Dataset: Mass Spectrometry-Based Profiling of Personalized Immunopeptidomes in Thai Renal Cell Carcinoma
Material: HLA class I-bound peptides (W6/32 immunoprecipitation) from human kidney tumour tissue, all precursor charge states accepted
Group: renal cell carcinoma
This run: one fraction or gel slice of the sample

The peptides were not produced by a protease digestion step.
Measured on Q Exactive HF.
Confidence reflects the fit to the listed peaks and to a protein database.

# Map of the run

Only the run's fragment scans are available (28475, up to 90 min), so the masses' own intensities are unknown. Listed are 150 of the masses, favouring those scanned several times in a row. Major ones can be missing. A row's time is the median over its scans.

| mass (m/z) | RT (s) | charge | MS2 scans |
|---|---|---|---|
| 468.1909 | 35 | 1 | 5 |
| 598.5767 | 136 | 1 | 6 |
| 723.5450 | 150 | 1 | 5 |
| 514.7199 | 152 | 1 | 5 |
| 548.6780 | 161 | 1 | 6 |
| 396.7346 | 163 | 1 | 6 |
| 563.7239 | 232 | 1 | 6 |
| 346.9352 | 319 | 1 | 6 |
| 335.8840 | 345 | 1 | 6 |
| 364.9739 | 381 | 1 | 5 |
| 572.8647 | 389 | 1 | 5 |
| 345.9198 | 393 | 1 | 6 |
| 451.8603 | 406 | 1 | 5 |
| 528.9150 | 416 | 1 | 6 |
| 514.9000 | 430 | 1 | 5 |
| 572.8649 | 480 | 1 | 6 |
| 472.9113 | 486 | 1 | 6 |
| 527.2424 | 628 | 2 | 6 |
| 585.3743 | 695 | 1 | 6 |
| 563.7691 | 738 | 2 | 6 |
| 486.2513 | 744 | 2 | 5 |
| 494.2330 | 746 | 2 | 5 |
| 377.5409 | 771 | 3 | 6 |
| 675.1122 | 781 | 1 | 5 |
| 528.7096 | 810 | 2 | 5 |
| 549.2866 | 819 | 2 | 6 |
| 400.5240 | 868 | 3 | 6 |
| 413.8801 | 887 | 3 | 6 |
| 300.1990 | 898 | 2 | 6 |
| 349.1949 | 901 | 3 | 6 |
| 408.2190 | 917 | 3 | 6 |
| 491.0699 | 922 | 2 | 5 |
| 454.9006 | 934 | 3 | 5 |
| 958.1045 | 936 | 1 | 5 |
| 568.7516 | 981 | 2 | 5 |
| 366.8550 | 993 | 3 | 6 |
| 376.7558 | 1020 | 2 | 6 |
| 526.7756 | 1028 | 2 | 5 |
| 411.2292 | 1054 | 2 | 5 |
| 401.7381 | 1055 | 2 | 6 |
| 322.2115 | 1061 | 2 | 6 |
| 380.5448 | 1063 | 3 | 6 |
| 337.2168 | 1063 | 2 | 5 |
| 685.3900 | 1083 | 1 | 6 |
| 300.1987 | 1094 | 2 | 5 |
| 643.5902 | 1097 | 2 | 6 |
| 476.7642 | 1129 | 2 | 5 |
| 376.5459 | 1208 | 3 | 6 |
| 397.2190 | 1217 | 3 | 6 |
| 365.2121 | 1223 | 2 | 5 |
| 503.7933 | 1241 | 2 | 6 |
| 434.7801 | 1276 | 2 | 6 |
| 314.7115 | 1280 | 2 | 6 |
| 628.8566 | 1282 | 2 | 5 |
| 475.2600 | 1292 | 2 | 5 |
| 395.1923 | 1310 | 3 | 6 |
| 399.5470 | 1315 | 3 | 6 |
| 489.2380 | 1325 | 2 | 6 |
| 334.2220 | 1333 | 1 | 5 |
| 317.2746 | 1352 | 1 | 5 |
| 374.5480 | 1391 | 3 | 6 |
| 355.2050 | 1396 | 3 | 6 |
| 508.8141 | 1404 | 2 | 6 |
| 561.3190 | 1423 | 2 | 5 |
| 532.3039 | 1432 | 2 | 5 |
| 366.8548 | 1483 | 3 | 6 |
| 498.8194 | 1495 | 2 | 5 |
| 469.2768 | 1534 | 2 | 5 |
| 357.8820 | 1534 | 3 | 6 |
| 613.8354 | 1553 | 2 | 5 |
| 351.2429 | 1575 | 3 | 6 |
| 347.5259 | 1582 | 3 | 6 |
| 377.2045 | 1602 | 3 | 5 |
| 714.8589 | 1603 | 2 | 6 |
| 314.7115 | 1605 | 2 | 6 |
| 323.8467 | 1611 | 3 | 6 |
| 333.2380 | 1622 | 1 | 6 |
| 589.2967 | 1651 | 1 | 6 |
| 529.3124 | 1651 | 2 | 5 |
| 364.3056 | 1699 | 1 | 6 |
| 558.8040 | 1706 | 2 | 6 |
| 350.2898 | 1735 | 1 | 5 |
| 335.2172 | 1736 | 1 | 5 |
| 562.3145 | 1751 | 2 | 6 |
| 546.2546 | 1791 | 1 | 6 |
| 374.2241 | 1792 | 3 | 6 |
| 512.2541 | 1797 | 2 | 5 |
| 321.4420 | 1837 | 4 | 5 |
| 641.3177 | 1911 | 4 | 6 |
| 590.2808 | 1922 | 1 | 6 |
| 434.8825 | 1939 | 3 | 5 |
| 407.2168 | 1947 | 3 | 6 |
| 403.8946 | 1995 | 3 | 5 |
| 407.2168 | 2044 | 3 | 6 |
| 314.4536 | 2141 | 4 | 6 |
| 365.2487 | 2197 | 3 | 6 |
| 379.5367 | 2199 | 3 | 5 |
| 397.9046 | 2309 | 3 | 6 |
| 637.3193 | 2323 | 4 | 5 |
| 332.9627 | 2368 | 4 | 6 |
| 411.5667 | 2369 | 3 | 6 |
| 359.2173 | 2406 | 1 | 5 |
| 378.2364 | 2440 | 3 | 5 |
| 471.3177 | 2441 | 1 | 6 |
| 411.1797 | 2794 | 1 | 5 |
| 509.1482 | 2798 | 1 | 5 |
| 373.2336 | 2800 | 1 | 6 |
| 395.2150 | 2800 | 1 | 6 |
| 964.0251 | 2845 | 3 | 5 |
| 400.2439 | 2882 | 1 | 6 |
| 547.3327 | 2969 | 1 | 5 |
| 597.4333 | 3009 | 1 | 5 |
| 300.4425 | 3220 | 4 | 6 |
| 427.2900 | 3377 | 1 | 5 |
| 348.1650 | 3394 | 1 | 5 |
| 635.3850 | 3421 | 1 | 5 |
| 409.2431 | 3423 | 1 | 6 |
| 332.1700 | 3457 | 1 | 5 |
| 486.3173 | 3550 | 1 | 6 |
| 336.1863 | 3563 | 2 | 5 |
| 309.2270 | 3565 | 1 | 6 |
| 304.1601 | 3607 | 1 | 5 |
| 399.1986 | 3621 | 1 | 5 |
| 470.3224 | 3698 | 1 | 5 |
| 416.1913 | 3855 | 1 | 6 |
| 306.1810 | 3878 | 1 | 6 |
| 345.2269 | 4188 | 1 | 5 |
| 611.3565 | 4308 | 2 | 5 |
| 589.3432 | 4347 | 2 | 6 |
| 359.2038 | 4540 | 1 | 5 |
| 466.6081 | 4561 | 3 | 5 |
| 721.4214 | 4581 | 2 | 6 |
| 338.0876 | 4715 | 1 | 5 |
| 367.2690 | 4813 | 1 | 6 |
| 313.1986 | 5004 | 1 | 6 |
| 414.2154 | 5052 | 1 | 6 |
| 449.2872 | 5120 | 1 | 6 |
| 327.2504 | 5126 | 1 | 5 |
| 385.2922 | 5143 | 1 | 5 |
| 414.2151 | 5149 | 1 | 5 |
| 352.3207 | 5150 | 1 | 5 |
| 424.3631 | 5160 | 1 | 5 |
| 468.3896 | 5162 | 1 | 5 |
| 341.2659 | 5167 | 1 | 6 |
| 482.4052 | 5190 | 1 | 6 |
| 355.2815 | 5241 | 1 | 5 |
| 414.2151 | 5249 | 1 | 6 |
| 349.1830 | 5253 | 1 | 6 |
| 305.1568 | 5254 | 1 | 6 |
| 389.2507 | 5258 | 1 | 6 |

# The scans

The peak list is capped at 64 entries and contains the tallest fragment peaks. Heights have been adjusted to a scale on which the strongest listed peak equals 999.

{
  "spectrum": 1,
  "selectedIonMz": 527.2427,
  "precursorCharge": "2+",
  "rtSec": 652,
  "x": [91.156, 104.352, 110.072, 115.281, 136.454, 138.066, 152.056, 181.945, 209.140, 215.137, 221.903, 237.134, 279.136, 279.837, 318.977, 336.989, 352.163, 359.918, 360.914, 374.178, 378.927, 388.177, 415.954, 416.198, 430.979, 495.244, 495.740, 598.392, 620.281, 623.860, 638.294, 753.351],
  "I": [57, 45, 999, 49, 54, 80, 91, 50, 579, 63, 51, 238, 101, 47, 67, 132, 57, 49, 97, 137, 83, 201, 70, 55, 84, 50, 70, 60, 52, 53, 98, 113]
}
Ranking:
- HVDGQTHM[Oxidation]L (prob. 0.98)
Marked peaks: 110.072: imm H, 209.140: a2, 215.137: y2-64, 237.134: b2, 279.136: y2, 352.163: b3, 388.177: b7^2, 416.198: y3, 495.244: precursor-64^2, 620.281: b6-18, 638.294: b6, 753.351: y7-64

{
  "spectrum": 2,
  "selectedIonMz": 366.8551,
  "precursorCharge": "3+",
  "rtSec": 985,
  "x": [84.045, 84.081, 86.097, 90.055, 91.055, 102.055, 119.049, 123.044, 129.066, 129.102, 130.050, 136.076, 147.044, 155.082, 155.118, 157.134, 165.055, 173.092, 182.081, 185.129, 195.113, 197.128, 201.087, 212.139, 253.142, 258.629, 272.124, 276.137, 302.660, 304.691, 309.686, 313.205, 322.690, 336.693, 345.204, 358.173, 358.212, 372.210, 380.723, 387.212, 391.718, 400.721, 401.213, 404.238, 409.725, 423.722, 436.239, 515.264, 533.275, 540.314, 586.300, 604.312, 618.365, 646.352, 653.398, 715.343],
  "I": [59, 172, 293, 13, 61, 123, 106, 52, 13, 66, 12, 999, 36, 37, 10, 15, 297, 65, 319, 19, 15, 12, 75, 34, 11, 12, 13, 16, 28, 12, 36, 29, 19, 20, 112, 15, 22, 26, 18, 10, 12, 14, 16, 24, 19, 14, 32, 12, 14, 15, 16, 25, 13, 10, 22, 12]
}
Ranking:
- KM[Oxidation]KEIAEAY (prob. 0.98)
Marked peaks: 84.045: imm E-18, 84.081: imm K-17, 86.097: imm L/I, 102.055: imm E, 136.076: imm Y, 157.134: int(IA-28), 173.092: int(AE-28), 182.081: y1, 185.129: int(IA), 201.087: int(AE), 212.139: b2-64, 258.629: b4-17^2, 272.124: int(AEA), 276.137: b2, 423.722: b7^2, 515.264: b4-18, 533.275: b4, 653.398: b6-64

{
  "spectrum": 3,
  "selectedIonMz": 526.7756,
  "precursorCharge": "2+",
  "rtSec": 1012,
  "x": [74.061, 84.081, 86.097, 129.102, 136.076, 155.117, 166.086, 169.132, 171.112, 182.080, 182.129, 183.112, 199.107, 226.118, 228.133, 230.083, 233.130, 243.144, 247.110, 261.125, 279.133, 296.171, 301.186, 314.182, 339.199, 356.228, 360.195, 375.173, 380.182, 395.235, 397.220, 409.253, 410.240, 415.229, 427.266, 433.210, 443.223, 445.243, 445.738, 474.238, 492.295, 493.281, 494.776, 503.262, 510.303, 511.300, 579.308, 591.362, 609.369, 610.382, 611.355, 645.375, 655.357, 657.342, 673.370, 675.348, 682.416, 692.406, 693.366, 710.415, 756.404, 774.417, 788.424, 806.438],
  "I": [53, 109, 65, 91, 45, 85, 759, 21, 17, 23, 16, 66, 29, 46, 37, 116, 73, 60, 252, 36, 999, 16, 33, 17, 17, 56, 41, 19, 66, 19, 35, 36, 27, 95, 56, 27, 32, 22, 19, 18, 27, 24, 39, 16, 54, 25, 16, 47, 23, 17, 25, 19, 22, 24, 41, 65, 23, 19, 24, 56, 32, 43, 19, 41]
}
Ranking:
- VM[Oxidation]INKATPY (prob. 0.99)
Marked peaks: 74.061: imm T, 84.081: imm K-17, 86.097: imm L/I, 136.076: imm Y, 171.112: int(TP-28), 182.080: y1, 183.112: b2-64, 199.107: int(TP), 228.133: int(IN), 243.144: int(NK), 247.110: b2, 261.125: y2-18, 279.133: y2, 301.186: int(KAT), 314.182: int(NKA), 356.228: int(INK), 360.195: b3, 380.182: y3, 410.240: b4-64, 415.229: int(NKAT), 427.266: int(INKA), 433.210: y4-18, 474.238: b4, 494.776: precursor-64^2, 503.262: int(M[Oxidation]INK), 579.308: y5, 609.369: b6-64, 645.375: a6, 655.357: b6-18, 673.370: b6, 675.348: y6-18, 710.415: b7-64, 756.404: b7-18, 774.417: b7, 788.424: y7-18, 806.438: y7

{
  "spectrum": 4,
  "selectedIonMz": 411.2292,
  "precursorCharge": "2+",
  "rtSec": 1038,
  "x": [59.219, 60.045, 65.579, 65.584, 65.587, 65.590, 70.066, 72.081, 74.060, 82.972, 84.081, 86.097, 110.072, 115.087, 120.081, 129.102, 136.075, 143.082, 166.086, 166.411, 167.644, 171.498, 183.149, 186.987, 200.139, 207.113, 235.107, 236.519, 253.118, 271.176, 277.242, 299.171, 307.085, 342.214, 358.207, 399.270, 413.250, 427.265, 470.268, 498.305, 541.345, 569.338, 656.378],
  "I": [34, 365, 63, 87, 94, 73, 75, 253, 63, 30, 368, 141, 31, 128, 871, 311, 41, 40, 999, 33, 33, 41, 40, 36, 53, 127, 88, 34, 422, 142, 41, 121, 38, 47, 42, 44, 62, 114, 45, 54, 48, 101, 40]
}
Ranking:
- AAKAAGVSF (prob. 0.99)
Marked peaks: 60.045: imm S, 72.081: imm V, 84.081: imm K-17, 115.087: a2, 120.081: imm F, 143.082: b2, 166.086: y1, 200.139: int(AK), 235.107: y2-18, 253.118: y2, 271.176: b3, 299.171: int(AAGV), 342.214: b4, 413.250: b5, 470.268: b6, 541.345: a7, 569.338: b7, 656.378: b8

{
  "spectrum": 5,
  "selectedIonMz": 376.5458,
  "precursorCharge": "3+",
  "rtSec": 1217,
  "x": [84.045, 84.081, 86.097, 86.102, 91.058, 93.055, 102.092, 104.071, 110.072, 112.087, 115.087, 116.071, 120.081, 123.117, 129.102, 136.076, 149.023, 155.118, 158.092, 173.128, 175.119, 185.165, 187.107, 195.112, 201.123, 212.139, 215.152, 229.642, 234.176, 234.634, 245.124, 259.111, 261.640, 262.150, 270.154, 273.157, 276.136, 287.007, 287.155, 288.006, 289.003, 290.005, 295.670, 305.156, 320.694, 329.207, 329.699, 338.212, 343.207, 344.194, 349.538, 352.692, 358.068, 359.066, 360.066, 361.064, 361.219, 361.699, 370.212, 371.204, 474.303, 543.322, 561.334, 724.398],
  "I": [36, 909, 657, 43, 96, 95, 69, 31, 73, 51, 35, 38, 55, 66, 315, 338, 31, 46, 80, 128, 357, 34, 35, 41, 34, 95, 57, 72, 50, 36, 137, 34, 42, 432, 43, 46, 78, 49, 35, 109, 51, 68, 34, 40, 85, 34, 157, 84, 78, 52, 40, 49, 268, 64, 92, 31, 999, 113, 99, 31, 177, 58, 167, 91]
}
Ranking:
- KM[Oxidation]KYSIVSR (prob. 0.99)
Marked peaks: 84.081: imm K-17, 86.097: imm L/I, 112.087: imm R-17, 136.076: imm Y, 158.092: y1-17, 173.128: int(SI-28), 175.119: y1, 187.107: int(VS), 201.123: int(SI), 212.139: b2-64, 245.124: y2-17, 259.111: b2-17, 262.150: y2, 276.136: b2, 343.207: y3-18, 344.194: y3-17, 361.219: y3, 474.303: y4, 543.322: y5-18, 561.334: y5, 724.398: y6

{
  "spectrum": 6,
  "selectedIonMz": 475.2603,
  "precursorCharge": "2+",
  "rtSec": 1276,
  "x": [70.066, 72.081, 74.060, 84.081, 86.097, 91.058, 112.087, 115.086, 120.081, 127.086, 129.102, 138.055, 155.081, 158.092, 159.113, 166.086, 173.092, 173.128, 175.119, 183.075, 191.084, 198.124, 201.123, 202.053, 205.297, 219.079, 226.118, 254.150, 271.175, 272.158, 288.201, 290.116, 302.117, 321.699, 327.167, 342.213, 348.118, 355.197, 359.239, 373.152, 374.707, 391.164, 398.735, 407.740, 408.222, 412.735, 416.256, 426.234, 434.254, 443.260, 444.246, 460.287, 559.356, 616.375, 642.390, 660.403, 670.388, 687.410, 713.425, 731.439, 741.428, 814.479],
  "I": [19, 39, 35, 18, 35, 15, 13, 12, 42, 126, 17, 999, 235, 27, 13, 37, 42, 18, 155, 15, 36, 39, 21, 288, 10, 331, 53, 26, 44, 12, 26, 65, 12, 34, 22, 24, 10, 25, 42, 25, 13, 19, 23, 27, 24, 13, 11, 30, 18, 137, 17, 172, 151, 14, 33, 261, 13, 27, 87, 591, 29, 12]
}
Ranking:
- AM[Oxidation]ATVTALR (prob. 0.99)
Marked peaks: 72.081: imm V, 74.060: imm T, 86.097: imm L/I, 112.087: imm R-17, 155.081: b2-64, 158.092: y1-17, 173.092: int(AT), 173.128: int(TV-28), 175.119: y1, 191.084: a2, 201.123: int(TV), 219.079: b2, 226.118: b3-64, 254.150: int(ATV-18), 271.175: y2-17, 272.158: int(ATV), 288.201: y2, 290.116: b3, 321.699: y6-18^2, 327.167: b4-64, 342.213: y3-17, 359.239: y3, 373.152: b4-18, 391.164: b4, 426.234: b5-64, 443.260: y4-17, 460.287: y4, 559.356: y5, 642.390: y6-18, 660.403: y6, 713.425: y7-18, 731.439: y7, 814.479: y8-64

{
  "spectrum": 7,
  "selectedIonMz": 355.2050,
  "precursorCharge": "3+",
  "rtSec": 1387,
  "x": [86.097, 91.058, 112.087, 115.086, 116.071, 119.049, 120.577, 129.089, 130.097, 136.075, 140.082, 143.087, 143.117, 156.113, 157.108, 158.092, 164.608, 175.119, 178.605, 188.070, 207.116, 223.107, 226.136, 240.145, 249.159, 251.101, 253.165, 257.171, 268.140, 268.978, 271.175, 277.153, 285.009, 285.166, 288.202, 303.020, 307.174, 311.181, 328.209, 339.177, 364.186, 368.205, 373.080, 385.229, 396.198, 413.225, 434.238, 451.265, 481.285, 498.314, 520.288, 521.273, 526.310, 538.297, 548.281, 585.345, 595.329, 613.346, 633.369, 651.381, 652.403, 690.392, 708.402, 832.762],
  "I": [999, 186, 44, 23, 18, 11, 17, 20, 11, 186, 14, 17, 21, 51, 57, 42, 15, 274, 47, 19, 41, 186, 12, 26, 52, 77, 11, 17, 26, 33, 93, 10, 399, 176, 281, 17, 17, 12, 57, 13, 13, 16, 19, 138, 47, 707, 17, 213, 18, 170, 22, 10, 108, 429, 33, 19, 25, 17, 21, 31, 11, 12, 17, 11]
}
Ranking:
- RQAGLSYIR (prob. 0.99)
Marked peaks: 86.097: imm L/I, 112.087: imm R-17, 136.075: imm Y, 143.087: b2^2, 157.108: y1-18, 158.092: y1-17, 175.119: y1, 178.605: b3^2, 207.116: b4^2, 223.107: int(SY-28), 226.136: y3^2, 249.159: int(YI-28), 251.101: int(SY), 257.171: a2, 268.140: b2-17, 271.175: y2-17, 277.153: int(YI), 285.166: b2, 288.202: y2, 307.174: b6^2, 328.209: a3, 339.177: b3-17, 364.186: int(LSY), 385.229: a4, 396.198: b4-17, 413.225: b4, 434.238: y3-17, 451.265: y3, 498.314: a5, 520.288: y4-18, 521.273: y4-17, 526.310: b5, 538.297: y4, 585.345: a6, 595.329: b6-18, 613.346: b6, 633.369: y5-18, 651.381: y5, 690.392: y6-18, 708.402: y6

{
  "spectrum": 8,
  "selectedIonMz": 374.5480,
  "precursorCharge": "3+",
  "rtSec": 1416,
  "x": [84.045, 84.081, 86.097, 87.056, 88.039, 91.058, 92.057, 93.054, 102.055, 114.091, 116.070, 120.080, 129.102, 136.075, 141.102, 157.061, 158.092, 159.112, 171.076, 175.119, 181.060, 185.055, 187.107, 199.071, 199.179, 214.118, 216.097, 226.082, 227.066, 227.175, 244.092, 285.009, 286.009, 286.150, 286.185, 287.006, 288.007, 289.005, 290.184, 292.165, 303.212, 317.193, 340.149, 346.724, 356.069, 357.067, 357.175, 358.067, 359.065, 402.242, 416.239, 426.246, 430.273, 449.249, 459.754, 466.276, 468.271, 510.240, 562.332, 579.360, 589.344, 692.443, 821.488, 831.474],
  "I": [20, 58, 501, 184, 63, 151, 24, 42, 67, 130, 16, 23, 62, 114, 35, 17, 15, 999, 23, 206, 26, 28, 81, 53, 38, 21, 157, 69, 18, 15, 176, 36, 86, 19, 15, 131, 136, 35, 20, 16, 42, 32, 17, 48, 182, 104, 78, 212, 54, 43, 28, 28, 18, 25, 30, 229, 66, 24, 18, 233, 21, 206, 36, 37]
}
Ranking:
- SVNELIYKR (prob. 0.99)
Marked peaks: 84.045: imm E-18, 84.081: imm K-17, 86.097: imm L/I, 87.056: imm N, 102.055: imm E, 136.075: imm Y, 158.092: y1-17, 159.112: a2, 175.119: y1, 187.107: b2, 199.179: int(LI-28), 214.118: int(VN), 216.097: int(NE-28), 226.082: int(NE-18), 227.175: int(LI), 244.092: int(NE), 286.185: y2-17, 290.184: y4^2, 292.165: int(YK), 303.212: y2, 346.724: y5^2, 357.175: int(NEL), 402.242: y6-18^2, 449.249: y3-17, 459.754: y7-17^2, 466.276: y3, 468.271: y7^2, 562.332: y4-17, 579.360: y4, 692.443: y5, 821.488: y6

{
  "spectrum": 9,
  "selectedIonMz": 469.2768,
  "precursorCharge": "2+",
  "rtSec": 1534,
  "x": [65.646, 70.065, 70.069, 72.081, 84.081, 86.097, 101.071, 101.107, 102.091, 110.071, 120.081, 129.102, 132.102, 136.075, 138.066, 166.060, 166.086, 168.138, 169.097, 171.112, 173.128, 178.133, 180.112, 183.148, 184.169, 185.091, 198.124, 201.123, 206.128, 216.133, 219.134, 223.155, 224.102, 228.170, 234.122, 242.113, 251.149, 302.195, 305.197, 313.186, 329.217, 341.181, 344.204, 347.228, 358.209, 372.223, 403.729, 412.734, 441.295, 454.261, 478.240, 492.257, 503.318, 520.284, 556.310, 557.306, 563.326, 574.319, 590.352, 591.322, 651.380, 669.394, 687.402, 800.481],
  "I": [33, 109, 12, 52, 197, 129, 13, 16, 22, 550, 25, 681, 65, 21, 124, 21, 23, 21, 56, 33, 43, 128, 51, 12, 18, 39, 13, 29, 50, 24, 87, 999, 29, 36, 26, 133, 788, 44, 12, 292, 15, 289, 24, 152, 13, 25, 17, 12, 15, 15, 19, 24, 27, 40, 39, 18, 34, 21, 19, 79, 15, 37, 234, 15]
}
Ranking:
- HLPSGVKSL (prob. 0.99)
Marked peaks: 70.065: imm P, 72.081: imm V, 84.081: imm K-17, 86.097: imm L/I, 101.107: imm K, 110.071: imm H, 132.102: y1, 185.091: int(PS), 198.124: int(KS-18), 201.123: y2-18, 216.133: int(KS), 219.134: y2, 223.155: a2, 224.102: int(PSG-18), 228.170: int(VK), 242.113: int(PSG), 251.149: b2, 329.217: y3-18, 341.181: int(PSGV), 344.204: y7^2, 347.228: y3, 372.223: int(SGVK), 403.729: b8^2, 492.257: b5, 503.318: y5, 556.310: int(PSGVKS), 563.326: a6, 590.352: y6, 591.322: b6, 669.394: y7-18, 687.402: y7, 800.481: y8

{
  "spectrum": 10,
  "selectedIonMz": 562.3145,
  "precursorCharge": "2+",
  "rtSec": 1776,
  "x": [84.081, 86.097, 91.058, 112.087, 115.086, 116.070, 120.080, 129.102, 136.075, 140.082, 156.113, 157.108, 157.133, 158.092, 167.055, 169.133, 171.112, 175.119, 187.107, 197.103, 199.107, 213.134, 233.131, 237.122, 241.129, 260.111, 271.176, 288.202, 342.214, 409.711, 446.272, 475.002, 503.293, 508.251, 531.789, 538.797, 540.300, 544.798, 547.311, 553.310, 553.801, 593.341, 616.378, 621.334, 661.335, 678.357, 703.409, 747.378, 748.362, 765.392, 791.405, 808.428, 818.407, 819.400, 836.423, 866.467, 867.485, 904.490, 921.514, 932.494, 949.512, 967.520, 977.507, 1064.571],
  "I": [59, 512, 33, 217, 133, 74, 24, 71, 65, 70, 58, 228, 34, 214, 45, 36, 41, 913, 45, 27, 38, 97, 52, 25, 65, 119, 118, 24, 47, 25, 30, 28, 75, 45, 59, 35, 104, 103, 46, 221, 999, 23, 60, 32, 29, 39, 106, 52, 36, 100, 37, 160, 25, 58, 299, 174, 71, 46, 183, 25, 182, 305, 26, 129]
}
Ranking:
- RTYSLGSALR (prob. 0.99)
Marked peaks: 86.097: imm L/I, 112.087: imm R-17, 136.075: imm Y, 157.108: y1-18, 158.092: y1-17, 171.112: int(LG), 175.119: y1, 241.129: b2-17, 271.176: y2-17, 288.202: y2, 342.214: y3-17, 409.711: b8-18^2, 446.272: y4, 503.293: y5, 508.251: b4, 553.310: precursor-18^2, 553.801: precursor-17^2, 593.341: a5, 616.378: y6, 621.334: b5, 661.335: b6-17, 678.357: b6, 703.409: y7, 747.378: b7-18, 748.362: b7-17, 765.392: b7, 808.428: a8, 818.407: b8-18, 819.400: b8-17, 836.423: b8, 866.467: y8, 921.514: a9, 949.512: b9, 967.520: y9

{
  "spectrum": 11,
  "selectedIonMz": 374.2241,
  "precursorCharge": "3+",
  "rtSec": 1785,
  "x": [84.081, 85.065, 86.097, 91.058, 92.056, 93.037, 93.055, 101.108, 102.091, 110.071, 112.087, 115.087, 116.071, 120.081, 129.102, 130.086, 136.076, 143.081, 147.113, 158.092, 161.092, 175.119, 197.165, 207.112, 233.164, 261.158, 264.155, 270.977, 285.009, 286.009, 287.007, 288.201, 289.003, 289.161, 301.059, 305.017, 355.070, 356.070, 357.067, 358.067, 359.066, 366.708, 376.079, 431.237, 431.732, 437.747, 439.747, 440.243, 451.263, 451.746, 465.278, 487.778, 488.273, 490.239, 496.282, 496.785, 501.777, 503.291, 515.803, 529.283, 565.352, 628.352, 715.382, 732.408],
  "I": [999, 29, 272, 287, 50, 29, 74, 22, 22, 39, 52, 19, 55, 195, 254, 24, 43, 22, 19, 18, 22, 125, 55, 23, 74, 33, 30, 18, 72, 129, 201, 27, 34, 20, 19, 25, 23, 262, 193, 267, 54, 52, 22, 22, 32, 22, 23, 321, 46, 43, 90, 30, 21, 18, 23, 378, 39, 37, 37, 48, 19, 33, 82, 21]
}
Ranking:
- KLFSVTRNR (prob. 0.99)
Marked peaks: 84.081: imm K-17, 86.097: imm L/I, 101.108: a1, 112.087: imm R-17, 120.081: imm F, 158.092: y1-17, 175.119: y1, 289.161: y2, 366.708: y6^2, 431.237: y7-18^2, 431.732: y7-17^2, 440.243: y7^2, 487.778: y8-18^2, 488.273: y8-17^2, 496.785: y8^2, 529.283: y4-17, 628.352: y5-17, 715.382: y6-17, 732.408: y6

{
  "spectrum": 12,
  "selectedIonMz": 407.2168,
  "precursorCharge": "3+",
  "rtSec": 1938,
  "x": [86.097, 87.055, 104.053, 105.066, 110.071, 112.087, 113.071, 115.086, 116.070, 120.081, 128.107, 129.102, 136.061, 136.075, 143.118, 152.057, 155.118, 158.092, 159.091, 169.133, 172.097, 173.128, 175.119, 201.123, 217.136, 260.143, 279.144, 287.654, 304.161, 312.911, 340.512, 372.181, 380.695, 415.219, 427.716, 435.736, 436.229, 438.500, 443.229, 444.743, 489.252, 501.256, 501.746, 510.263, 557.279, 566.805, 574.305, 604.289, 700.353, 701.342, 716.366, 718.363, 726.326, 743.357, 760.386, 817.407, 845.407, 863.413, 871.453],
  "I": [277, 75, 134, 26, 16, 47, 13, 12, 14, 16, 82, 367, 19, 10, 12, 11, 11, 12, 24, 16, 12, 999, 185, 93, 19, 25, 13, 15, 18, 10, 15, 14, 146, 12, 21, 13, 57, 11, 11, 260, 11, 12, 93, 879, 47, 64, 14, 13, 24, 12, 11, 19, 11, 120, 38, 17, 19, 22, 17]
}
Ranking:
- SIMKWNRER (prob. 0.99)
Marked peaks: 86.097: imm L/I, 87.055: imm N, 104.053: imm M, 112.087: imm R-17, 158.092: y1-17, 159.091: imm W, 173.128: a2, 175.119: y1, 201.123: b2, 260.143: int(MK), 279.144: y4-17^2, 287.654: y4^2, 304.161: y2, 340.512: y7^3, 372.181: b6-17^2, 380.695: b6^2, 435.736: y6-18^2, 436.229: y6-17^2, 443.229: b4-17, 444.743: y6^2, 501.256: y7-18^2, 501.746: y7-17^2, 510.263: y7^2, 557.279: y4-17, 566.805: y8^2, 574.305: y4, 743.357: b6-17, 760.386: b6, 871.453: y6-17

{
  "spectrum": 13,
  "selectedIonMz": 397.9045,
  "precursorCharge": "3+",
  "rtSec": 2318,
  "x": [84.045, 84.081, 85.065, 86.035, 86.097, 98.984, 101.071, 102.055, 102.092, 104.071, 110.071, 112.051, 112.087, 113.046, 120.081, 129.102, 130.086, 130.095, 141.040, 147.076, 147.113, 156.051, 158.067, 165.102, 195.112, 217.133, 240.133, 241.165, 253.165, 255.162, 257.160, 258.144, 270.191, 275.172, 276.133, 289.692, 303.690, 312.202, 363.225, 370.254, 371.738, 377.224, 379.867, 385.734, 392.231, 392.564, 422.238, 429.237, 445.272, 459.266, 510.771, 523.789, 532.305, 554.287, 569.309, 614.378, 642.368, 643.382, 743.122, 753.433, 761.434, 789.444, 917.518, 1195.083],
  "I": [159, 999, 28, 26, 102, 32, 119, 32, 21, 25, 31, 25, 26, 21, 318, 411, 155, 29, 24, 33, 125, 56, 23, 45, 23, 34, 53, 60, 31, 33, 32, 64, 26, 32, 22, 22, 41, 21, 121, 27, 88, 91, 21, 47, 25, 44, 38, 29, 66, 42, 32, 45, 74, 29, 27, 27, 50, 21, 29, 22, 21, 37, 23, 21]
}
Ranking:
- KLRQPFFQK (prob. 0.99)
Marked peaks: 84.045: imm Q-17, 84.081: imm K-17, 86.097: imm L/I, 101.071: imm Q, 112.087: imm R-17, 120.081: imm F, 129.102: y1-18, 130.086: y1-17, 147.113: y1, 255.162: b4-17^2, 257.160: y2-18, 258.144: y2-17, 275.172: y2, 303.690: b5-17^2, 312.202: b5^2, 377.224: b6-17^2, 385.734: b6^2, 392.231: precursor-17^3, 422.238: y3, 459.266: b7^2, 523.789: y8-17^2, 532.305: y8^2, 569.309: y4, 753.433: b6-17, 917.518: b7

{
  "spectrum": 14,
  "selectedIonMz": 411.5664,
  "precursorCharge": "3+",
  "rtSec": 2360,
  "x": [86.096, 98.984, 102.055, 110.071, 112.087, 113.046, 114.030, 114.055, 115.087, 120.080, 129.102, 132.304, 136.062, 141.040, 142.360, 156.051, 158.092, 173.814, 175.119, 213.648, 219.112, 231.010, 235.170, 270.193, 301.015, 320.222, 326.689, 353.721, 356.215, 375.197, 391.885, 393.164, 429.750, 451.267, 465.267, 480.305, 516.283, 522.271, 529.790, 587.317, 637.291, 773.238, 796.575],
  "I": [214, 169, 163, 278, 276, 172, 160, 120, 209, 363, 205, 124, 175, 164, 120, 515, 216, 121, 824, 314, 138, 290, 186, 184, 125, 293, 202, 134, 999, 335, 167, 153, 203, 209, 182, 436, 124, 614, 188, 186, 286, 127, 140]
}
Ranking:
- RLRAVDFAER (prob. 0.99)
Marked peaks: 86.096: imm L/I, 102.055: imm E, 112.087: imm R-17, 120.080: imm F, 158.092: y1-17, 175.119: y1, 213.648: b3^2, 219.112: int(FA), 270.193: b2, 356.215: b6^2, 375.197: y3, 429.750: b7^2, 465.267: b8^2, 480.305: b4-17, 522.271: y4, 529.790: b9^2, 637.291: y5

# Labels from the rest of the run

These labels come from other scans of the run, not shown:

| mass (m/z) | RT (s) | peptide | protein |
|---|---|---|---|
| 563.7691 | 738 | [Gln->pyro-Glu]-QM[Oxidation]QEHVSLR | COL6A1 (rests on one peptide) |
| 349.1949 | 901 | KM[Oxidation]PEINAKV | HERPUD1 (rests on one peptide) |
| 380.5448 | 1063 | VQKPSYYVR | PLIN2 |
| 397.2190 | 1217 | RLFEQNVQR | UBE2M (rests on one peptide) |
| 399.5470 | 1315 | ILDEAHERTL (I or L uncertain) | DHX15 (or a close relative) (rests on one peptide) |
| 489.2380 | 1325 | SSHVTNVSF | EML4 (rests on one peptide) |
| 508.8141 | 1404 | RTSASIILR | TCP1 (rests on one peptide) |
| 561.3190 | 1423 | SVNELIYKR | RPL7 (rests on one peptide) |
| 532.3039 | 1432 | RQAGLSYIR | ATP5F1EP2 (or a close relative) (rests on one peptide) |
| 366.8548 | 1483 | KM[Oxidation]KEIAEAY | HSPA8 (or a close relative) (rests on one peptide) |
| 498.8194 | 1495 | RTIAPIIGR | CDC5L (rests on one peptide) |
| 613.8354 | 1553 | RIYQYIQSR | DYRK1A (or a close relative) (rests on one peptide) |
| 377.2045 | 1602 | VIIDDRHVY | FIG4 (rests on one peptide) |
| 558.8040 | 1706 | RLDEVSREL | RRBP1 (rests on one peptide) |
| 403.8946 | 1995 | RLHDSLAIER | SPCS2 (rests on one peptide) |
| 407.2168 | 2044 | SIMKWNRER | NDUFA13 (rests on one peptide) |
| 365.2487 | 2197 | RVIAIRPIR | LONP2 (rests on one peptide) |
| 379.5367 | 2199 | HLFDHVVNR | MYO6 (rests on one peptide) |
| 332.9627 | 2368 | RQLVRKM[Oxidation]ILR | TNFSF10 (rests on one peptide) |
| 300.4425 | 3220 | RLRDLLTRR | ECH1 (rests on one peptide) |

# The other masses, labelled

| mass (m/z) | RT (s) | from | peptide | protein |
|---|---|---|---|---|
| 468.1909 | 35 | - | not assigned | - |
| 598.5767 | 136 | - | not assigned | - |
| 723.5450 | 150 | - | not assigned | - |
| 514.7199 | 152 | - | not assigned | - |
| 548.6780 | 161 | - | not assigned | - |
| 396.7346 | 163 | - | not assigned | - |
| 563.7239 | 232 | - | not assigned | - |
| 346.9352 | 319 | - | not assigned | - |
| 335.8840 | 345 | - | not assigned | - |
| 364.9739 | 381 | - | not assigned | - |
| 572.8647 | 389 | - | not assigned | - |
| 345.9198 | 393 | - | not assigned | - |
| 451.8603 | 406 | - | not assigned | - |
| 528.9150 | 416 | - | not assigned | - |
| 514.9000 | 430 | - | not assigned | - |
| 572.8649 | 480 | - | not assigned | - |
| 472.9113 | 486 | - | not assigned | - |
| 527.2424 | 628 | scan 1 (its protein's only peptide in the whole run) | HVDGQTHM[Oxidation]L | GSTK1 (rests on one peptide) |
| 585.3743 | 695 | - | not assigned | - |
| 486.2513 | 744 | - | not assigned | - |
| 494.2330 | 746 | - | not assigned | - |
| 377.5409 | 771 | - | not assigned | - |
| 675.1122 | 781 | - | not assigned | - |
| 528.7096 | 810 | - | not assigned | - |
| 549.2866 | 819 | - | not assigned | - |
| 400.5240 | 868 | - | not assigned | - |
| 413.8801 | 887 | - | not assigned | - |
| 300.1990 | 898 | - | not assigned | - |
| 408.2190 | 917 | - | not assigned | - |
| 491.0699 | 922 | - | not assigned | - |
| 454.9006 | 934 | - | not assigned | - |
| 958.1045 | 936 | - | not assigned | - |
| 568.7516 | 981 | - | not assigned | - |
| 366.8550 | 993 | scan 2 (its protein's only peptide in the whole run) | KM[Oxidation]KEIAEAY | HSPA8 (or a close relative) (rests on one peptide) |
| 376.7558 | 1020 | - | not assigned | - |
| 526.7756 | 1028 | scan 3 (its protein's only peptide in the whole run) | VM[Oxidation]INKATPY | NDUFA3 (rests on one peptide) |
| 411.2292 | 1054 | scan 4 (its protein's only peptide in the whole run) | AAKAAGVSF | ERICH1 (rests on one peptide) |
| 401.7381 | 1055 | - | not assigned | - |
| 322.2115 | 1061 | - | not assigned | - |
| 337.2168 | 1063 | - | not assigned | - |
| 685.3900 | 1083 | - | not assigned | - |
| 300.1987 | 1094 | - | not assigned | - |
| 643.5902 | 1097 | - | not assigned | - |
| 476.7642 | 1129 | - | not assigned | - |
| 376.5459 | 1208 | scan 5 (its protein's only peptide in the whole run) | KM[Oxidation]KYSIVSR | PLAAT4 (rests on one peptide) |
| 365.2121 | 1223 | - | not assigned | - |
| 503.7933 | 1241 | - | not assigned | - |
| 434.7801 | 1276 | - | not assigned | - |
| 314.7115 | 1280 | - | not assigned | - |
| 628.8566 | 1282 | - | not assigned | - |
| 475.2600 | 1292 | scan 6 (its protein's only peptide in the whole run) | AM[Oxidation]ATVTALR | ALDOA (or a close relative) (rests on one peptide) |
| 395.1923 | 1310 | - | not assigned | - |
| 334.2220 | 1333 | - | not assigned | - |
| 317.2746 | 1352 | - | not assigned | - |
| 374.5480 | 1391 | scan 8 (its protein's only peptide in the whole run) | SVNELIYKR | RPL7 (rests on one peptide) |
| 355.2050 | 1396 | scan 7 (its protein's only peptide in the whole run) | RQAGLSYIR | ATP5F1EP2 (or a close relative) (rests on one peptide) |
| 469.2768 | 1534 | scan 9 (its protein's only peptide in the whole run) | HLPSGVKSL | SGCB (rests on one peptide) |
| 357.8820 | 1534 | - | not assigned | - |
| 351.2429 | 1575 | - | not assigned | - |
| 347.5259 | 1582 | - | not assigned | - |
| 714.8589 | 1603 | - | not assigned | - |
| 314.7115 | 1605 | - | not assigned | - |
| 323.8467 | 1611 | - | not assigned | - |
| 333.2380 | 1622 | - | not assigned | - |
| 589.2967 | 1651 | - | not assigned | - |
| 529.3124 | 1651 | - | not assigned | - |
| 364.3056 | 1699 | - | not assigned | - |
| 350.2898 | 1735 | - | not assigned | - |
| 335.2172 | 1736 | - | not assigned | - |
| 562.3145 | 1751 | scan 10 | RTYSLGSALR | VIM |
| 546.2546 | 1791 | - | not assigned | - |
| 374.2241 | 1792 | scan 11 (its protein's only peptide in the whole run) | KLFSVTRNR | NUP160 (rests on one peptide) |
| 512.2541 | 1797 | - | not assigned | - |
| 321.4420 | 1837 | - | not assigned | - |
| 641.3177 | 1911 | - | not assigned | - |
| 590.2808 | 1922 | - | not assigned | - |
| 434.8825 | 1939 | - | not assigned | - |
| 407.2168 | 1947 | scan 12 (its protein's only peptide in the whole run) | SIMKWNRER | NDUFA13 (rests on one peptide) |
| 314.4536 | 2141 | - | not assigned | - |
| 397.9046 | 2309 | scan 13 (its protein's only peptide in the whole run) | KLRQPFFQK | SET (or a close relative) (rests on one peptide) |
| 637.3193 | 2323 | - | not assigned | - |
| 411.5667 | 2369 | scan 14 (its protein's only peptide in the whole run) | RLRAVDFAER | RPL8 (rests on one peptide) |
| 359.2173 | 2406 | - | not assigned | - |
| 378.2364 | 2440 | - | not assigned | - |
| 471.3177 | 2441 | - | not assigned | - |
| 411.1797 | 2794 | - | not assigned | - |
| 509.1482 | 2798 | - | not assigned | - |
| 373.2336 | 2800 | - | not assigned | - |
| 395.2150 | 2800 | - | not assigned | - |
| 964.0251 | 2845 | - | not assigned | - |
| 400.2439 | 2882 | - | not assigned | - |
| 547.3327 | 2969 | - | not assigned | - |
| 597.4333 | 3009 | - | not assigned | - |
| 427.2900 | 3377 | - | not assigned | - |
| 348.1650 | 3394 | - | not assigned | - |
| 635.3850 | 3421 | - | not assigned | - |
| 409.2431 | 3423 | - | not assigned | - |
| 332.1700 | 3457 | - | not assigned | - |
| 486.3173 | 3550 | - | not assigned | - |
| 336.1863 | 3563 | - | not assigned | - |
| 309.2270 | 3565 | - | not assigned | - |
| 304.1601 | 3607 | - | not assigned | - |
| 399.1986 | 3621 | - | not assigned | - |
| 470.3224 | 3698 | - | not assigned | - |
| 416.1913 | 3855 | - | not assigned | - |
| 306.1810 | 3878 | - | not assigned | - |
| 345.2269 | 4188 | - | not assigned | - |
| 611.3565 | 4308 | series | likely a PEG-type polymer or detergent, one of a series with steps of C2H4O | - |
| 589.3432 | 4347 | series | likely a PEG-type polymer or detergent, one of a series with steps of C2H4O | - |
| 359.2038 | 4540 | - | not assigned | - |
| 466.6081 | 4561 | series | likely a PEG-type polymer or detergent, one of a series with steps of C2H4O | - |
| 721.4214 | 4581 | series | likely a PEG-type polymer or detergent, one of a series with steps of C2H4O | - |
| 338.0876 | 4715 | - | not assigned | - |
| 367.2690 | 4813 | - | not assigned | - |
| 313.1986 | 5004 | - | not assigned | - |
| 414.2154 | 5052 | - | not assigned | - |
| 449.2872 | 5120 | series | likely a PEG-type polymer or detergent, one of a series with steps of C2H4O | - |
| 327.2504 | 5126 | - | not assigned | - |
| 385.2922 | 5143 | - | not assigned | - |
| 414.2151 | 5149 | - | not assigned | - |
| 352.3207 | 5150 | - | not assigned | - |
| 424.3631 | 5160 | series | likely a PEG-type polymer or detergent, one of a series with steps of C2H4O | - |
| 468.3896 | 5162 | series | likely a PEG-type polymer or detergent, one of a series with steps of C2H4O | - |
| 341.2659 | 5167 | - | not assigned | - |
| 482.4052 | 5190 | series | likely a PEG-type polymer or detergent, one of a series with steps of C2H4O | - |
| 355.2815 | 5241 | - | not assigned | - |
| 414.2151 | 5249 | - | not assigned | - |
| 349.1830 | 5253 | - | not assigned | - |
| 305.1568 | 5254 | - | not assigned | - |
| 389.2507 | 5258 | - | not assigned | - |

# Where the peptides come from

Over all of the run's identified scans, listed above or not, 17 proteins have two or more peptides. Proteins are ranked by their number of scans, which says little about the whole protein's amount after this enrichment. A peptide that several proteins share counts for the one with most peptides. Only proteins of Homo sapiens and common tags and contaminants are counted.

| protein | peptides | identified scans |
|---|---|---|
| Small ribosomal subunit protein uS14 (RPS29, P62273) | 2 | 14 |
| Splicing factor 3B subunit 2 (SF3B2, Q13435) | 2 | 11 |
| Vimentin (VIM, P08670) | 3 | 9 |
| Coatomer subunit gamma-1 (COPG1, Q9Y678) | 2 | 8 |
| Perilipin-2 (PLIN2, Q99541) | 2 | 8 |
| Talin-1 (TLN1, Q9Y490) | 2 | 6 |
| Periplakin (PPL, O60437) | 2 | 5 |
| Golgin subfamily B member 1 (GOLGB1, Q14789) | 2 | 4 |
| Ribosome biogenesis protein NOP53 (NOP53, Q9NZM5) | 2 | 3 |
| Plectin (PLEC, Q15149) | 2 | 3 |
| EH domain-containing protein 2 (EHD2, Q9NZN4) | 2 | 3 |
| Immunoglobulin gamma-1 heavy chain (P0DOX5) | 2 | 3 |
| Translation initiation factor eIF2B subunit epsilon (EIF2B5, Q13144) | 2 | 2 |
| Apolipoprotein A-I (APOA1, P02647) | 2 | 2 |
| NADH dehydrogenase [ubiquinone] 1 alpha subcomplex subunit 4-like 2 (NDUFA4L2, Q9NRX3) | 2 | 2 |
| V-type proton ATPase catalytic subunit A (ATP6V1A, P38606) | 2 | 2 |
| Albumin (ALB, P02769, Bos taurus), a common contaminant | 2 | 2 |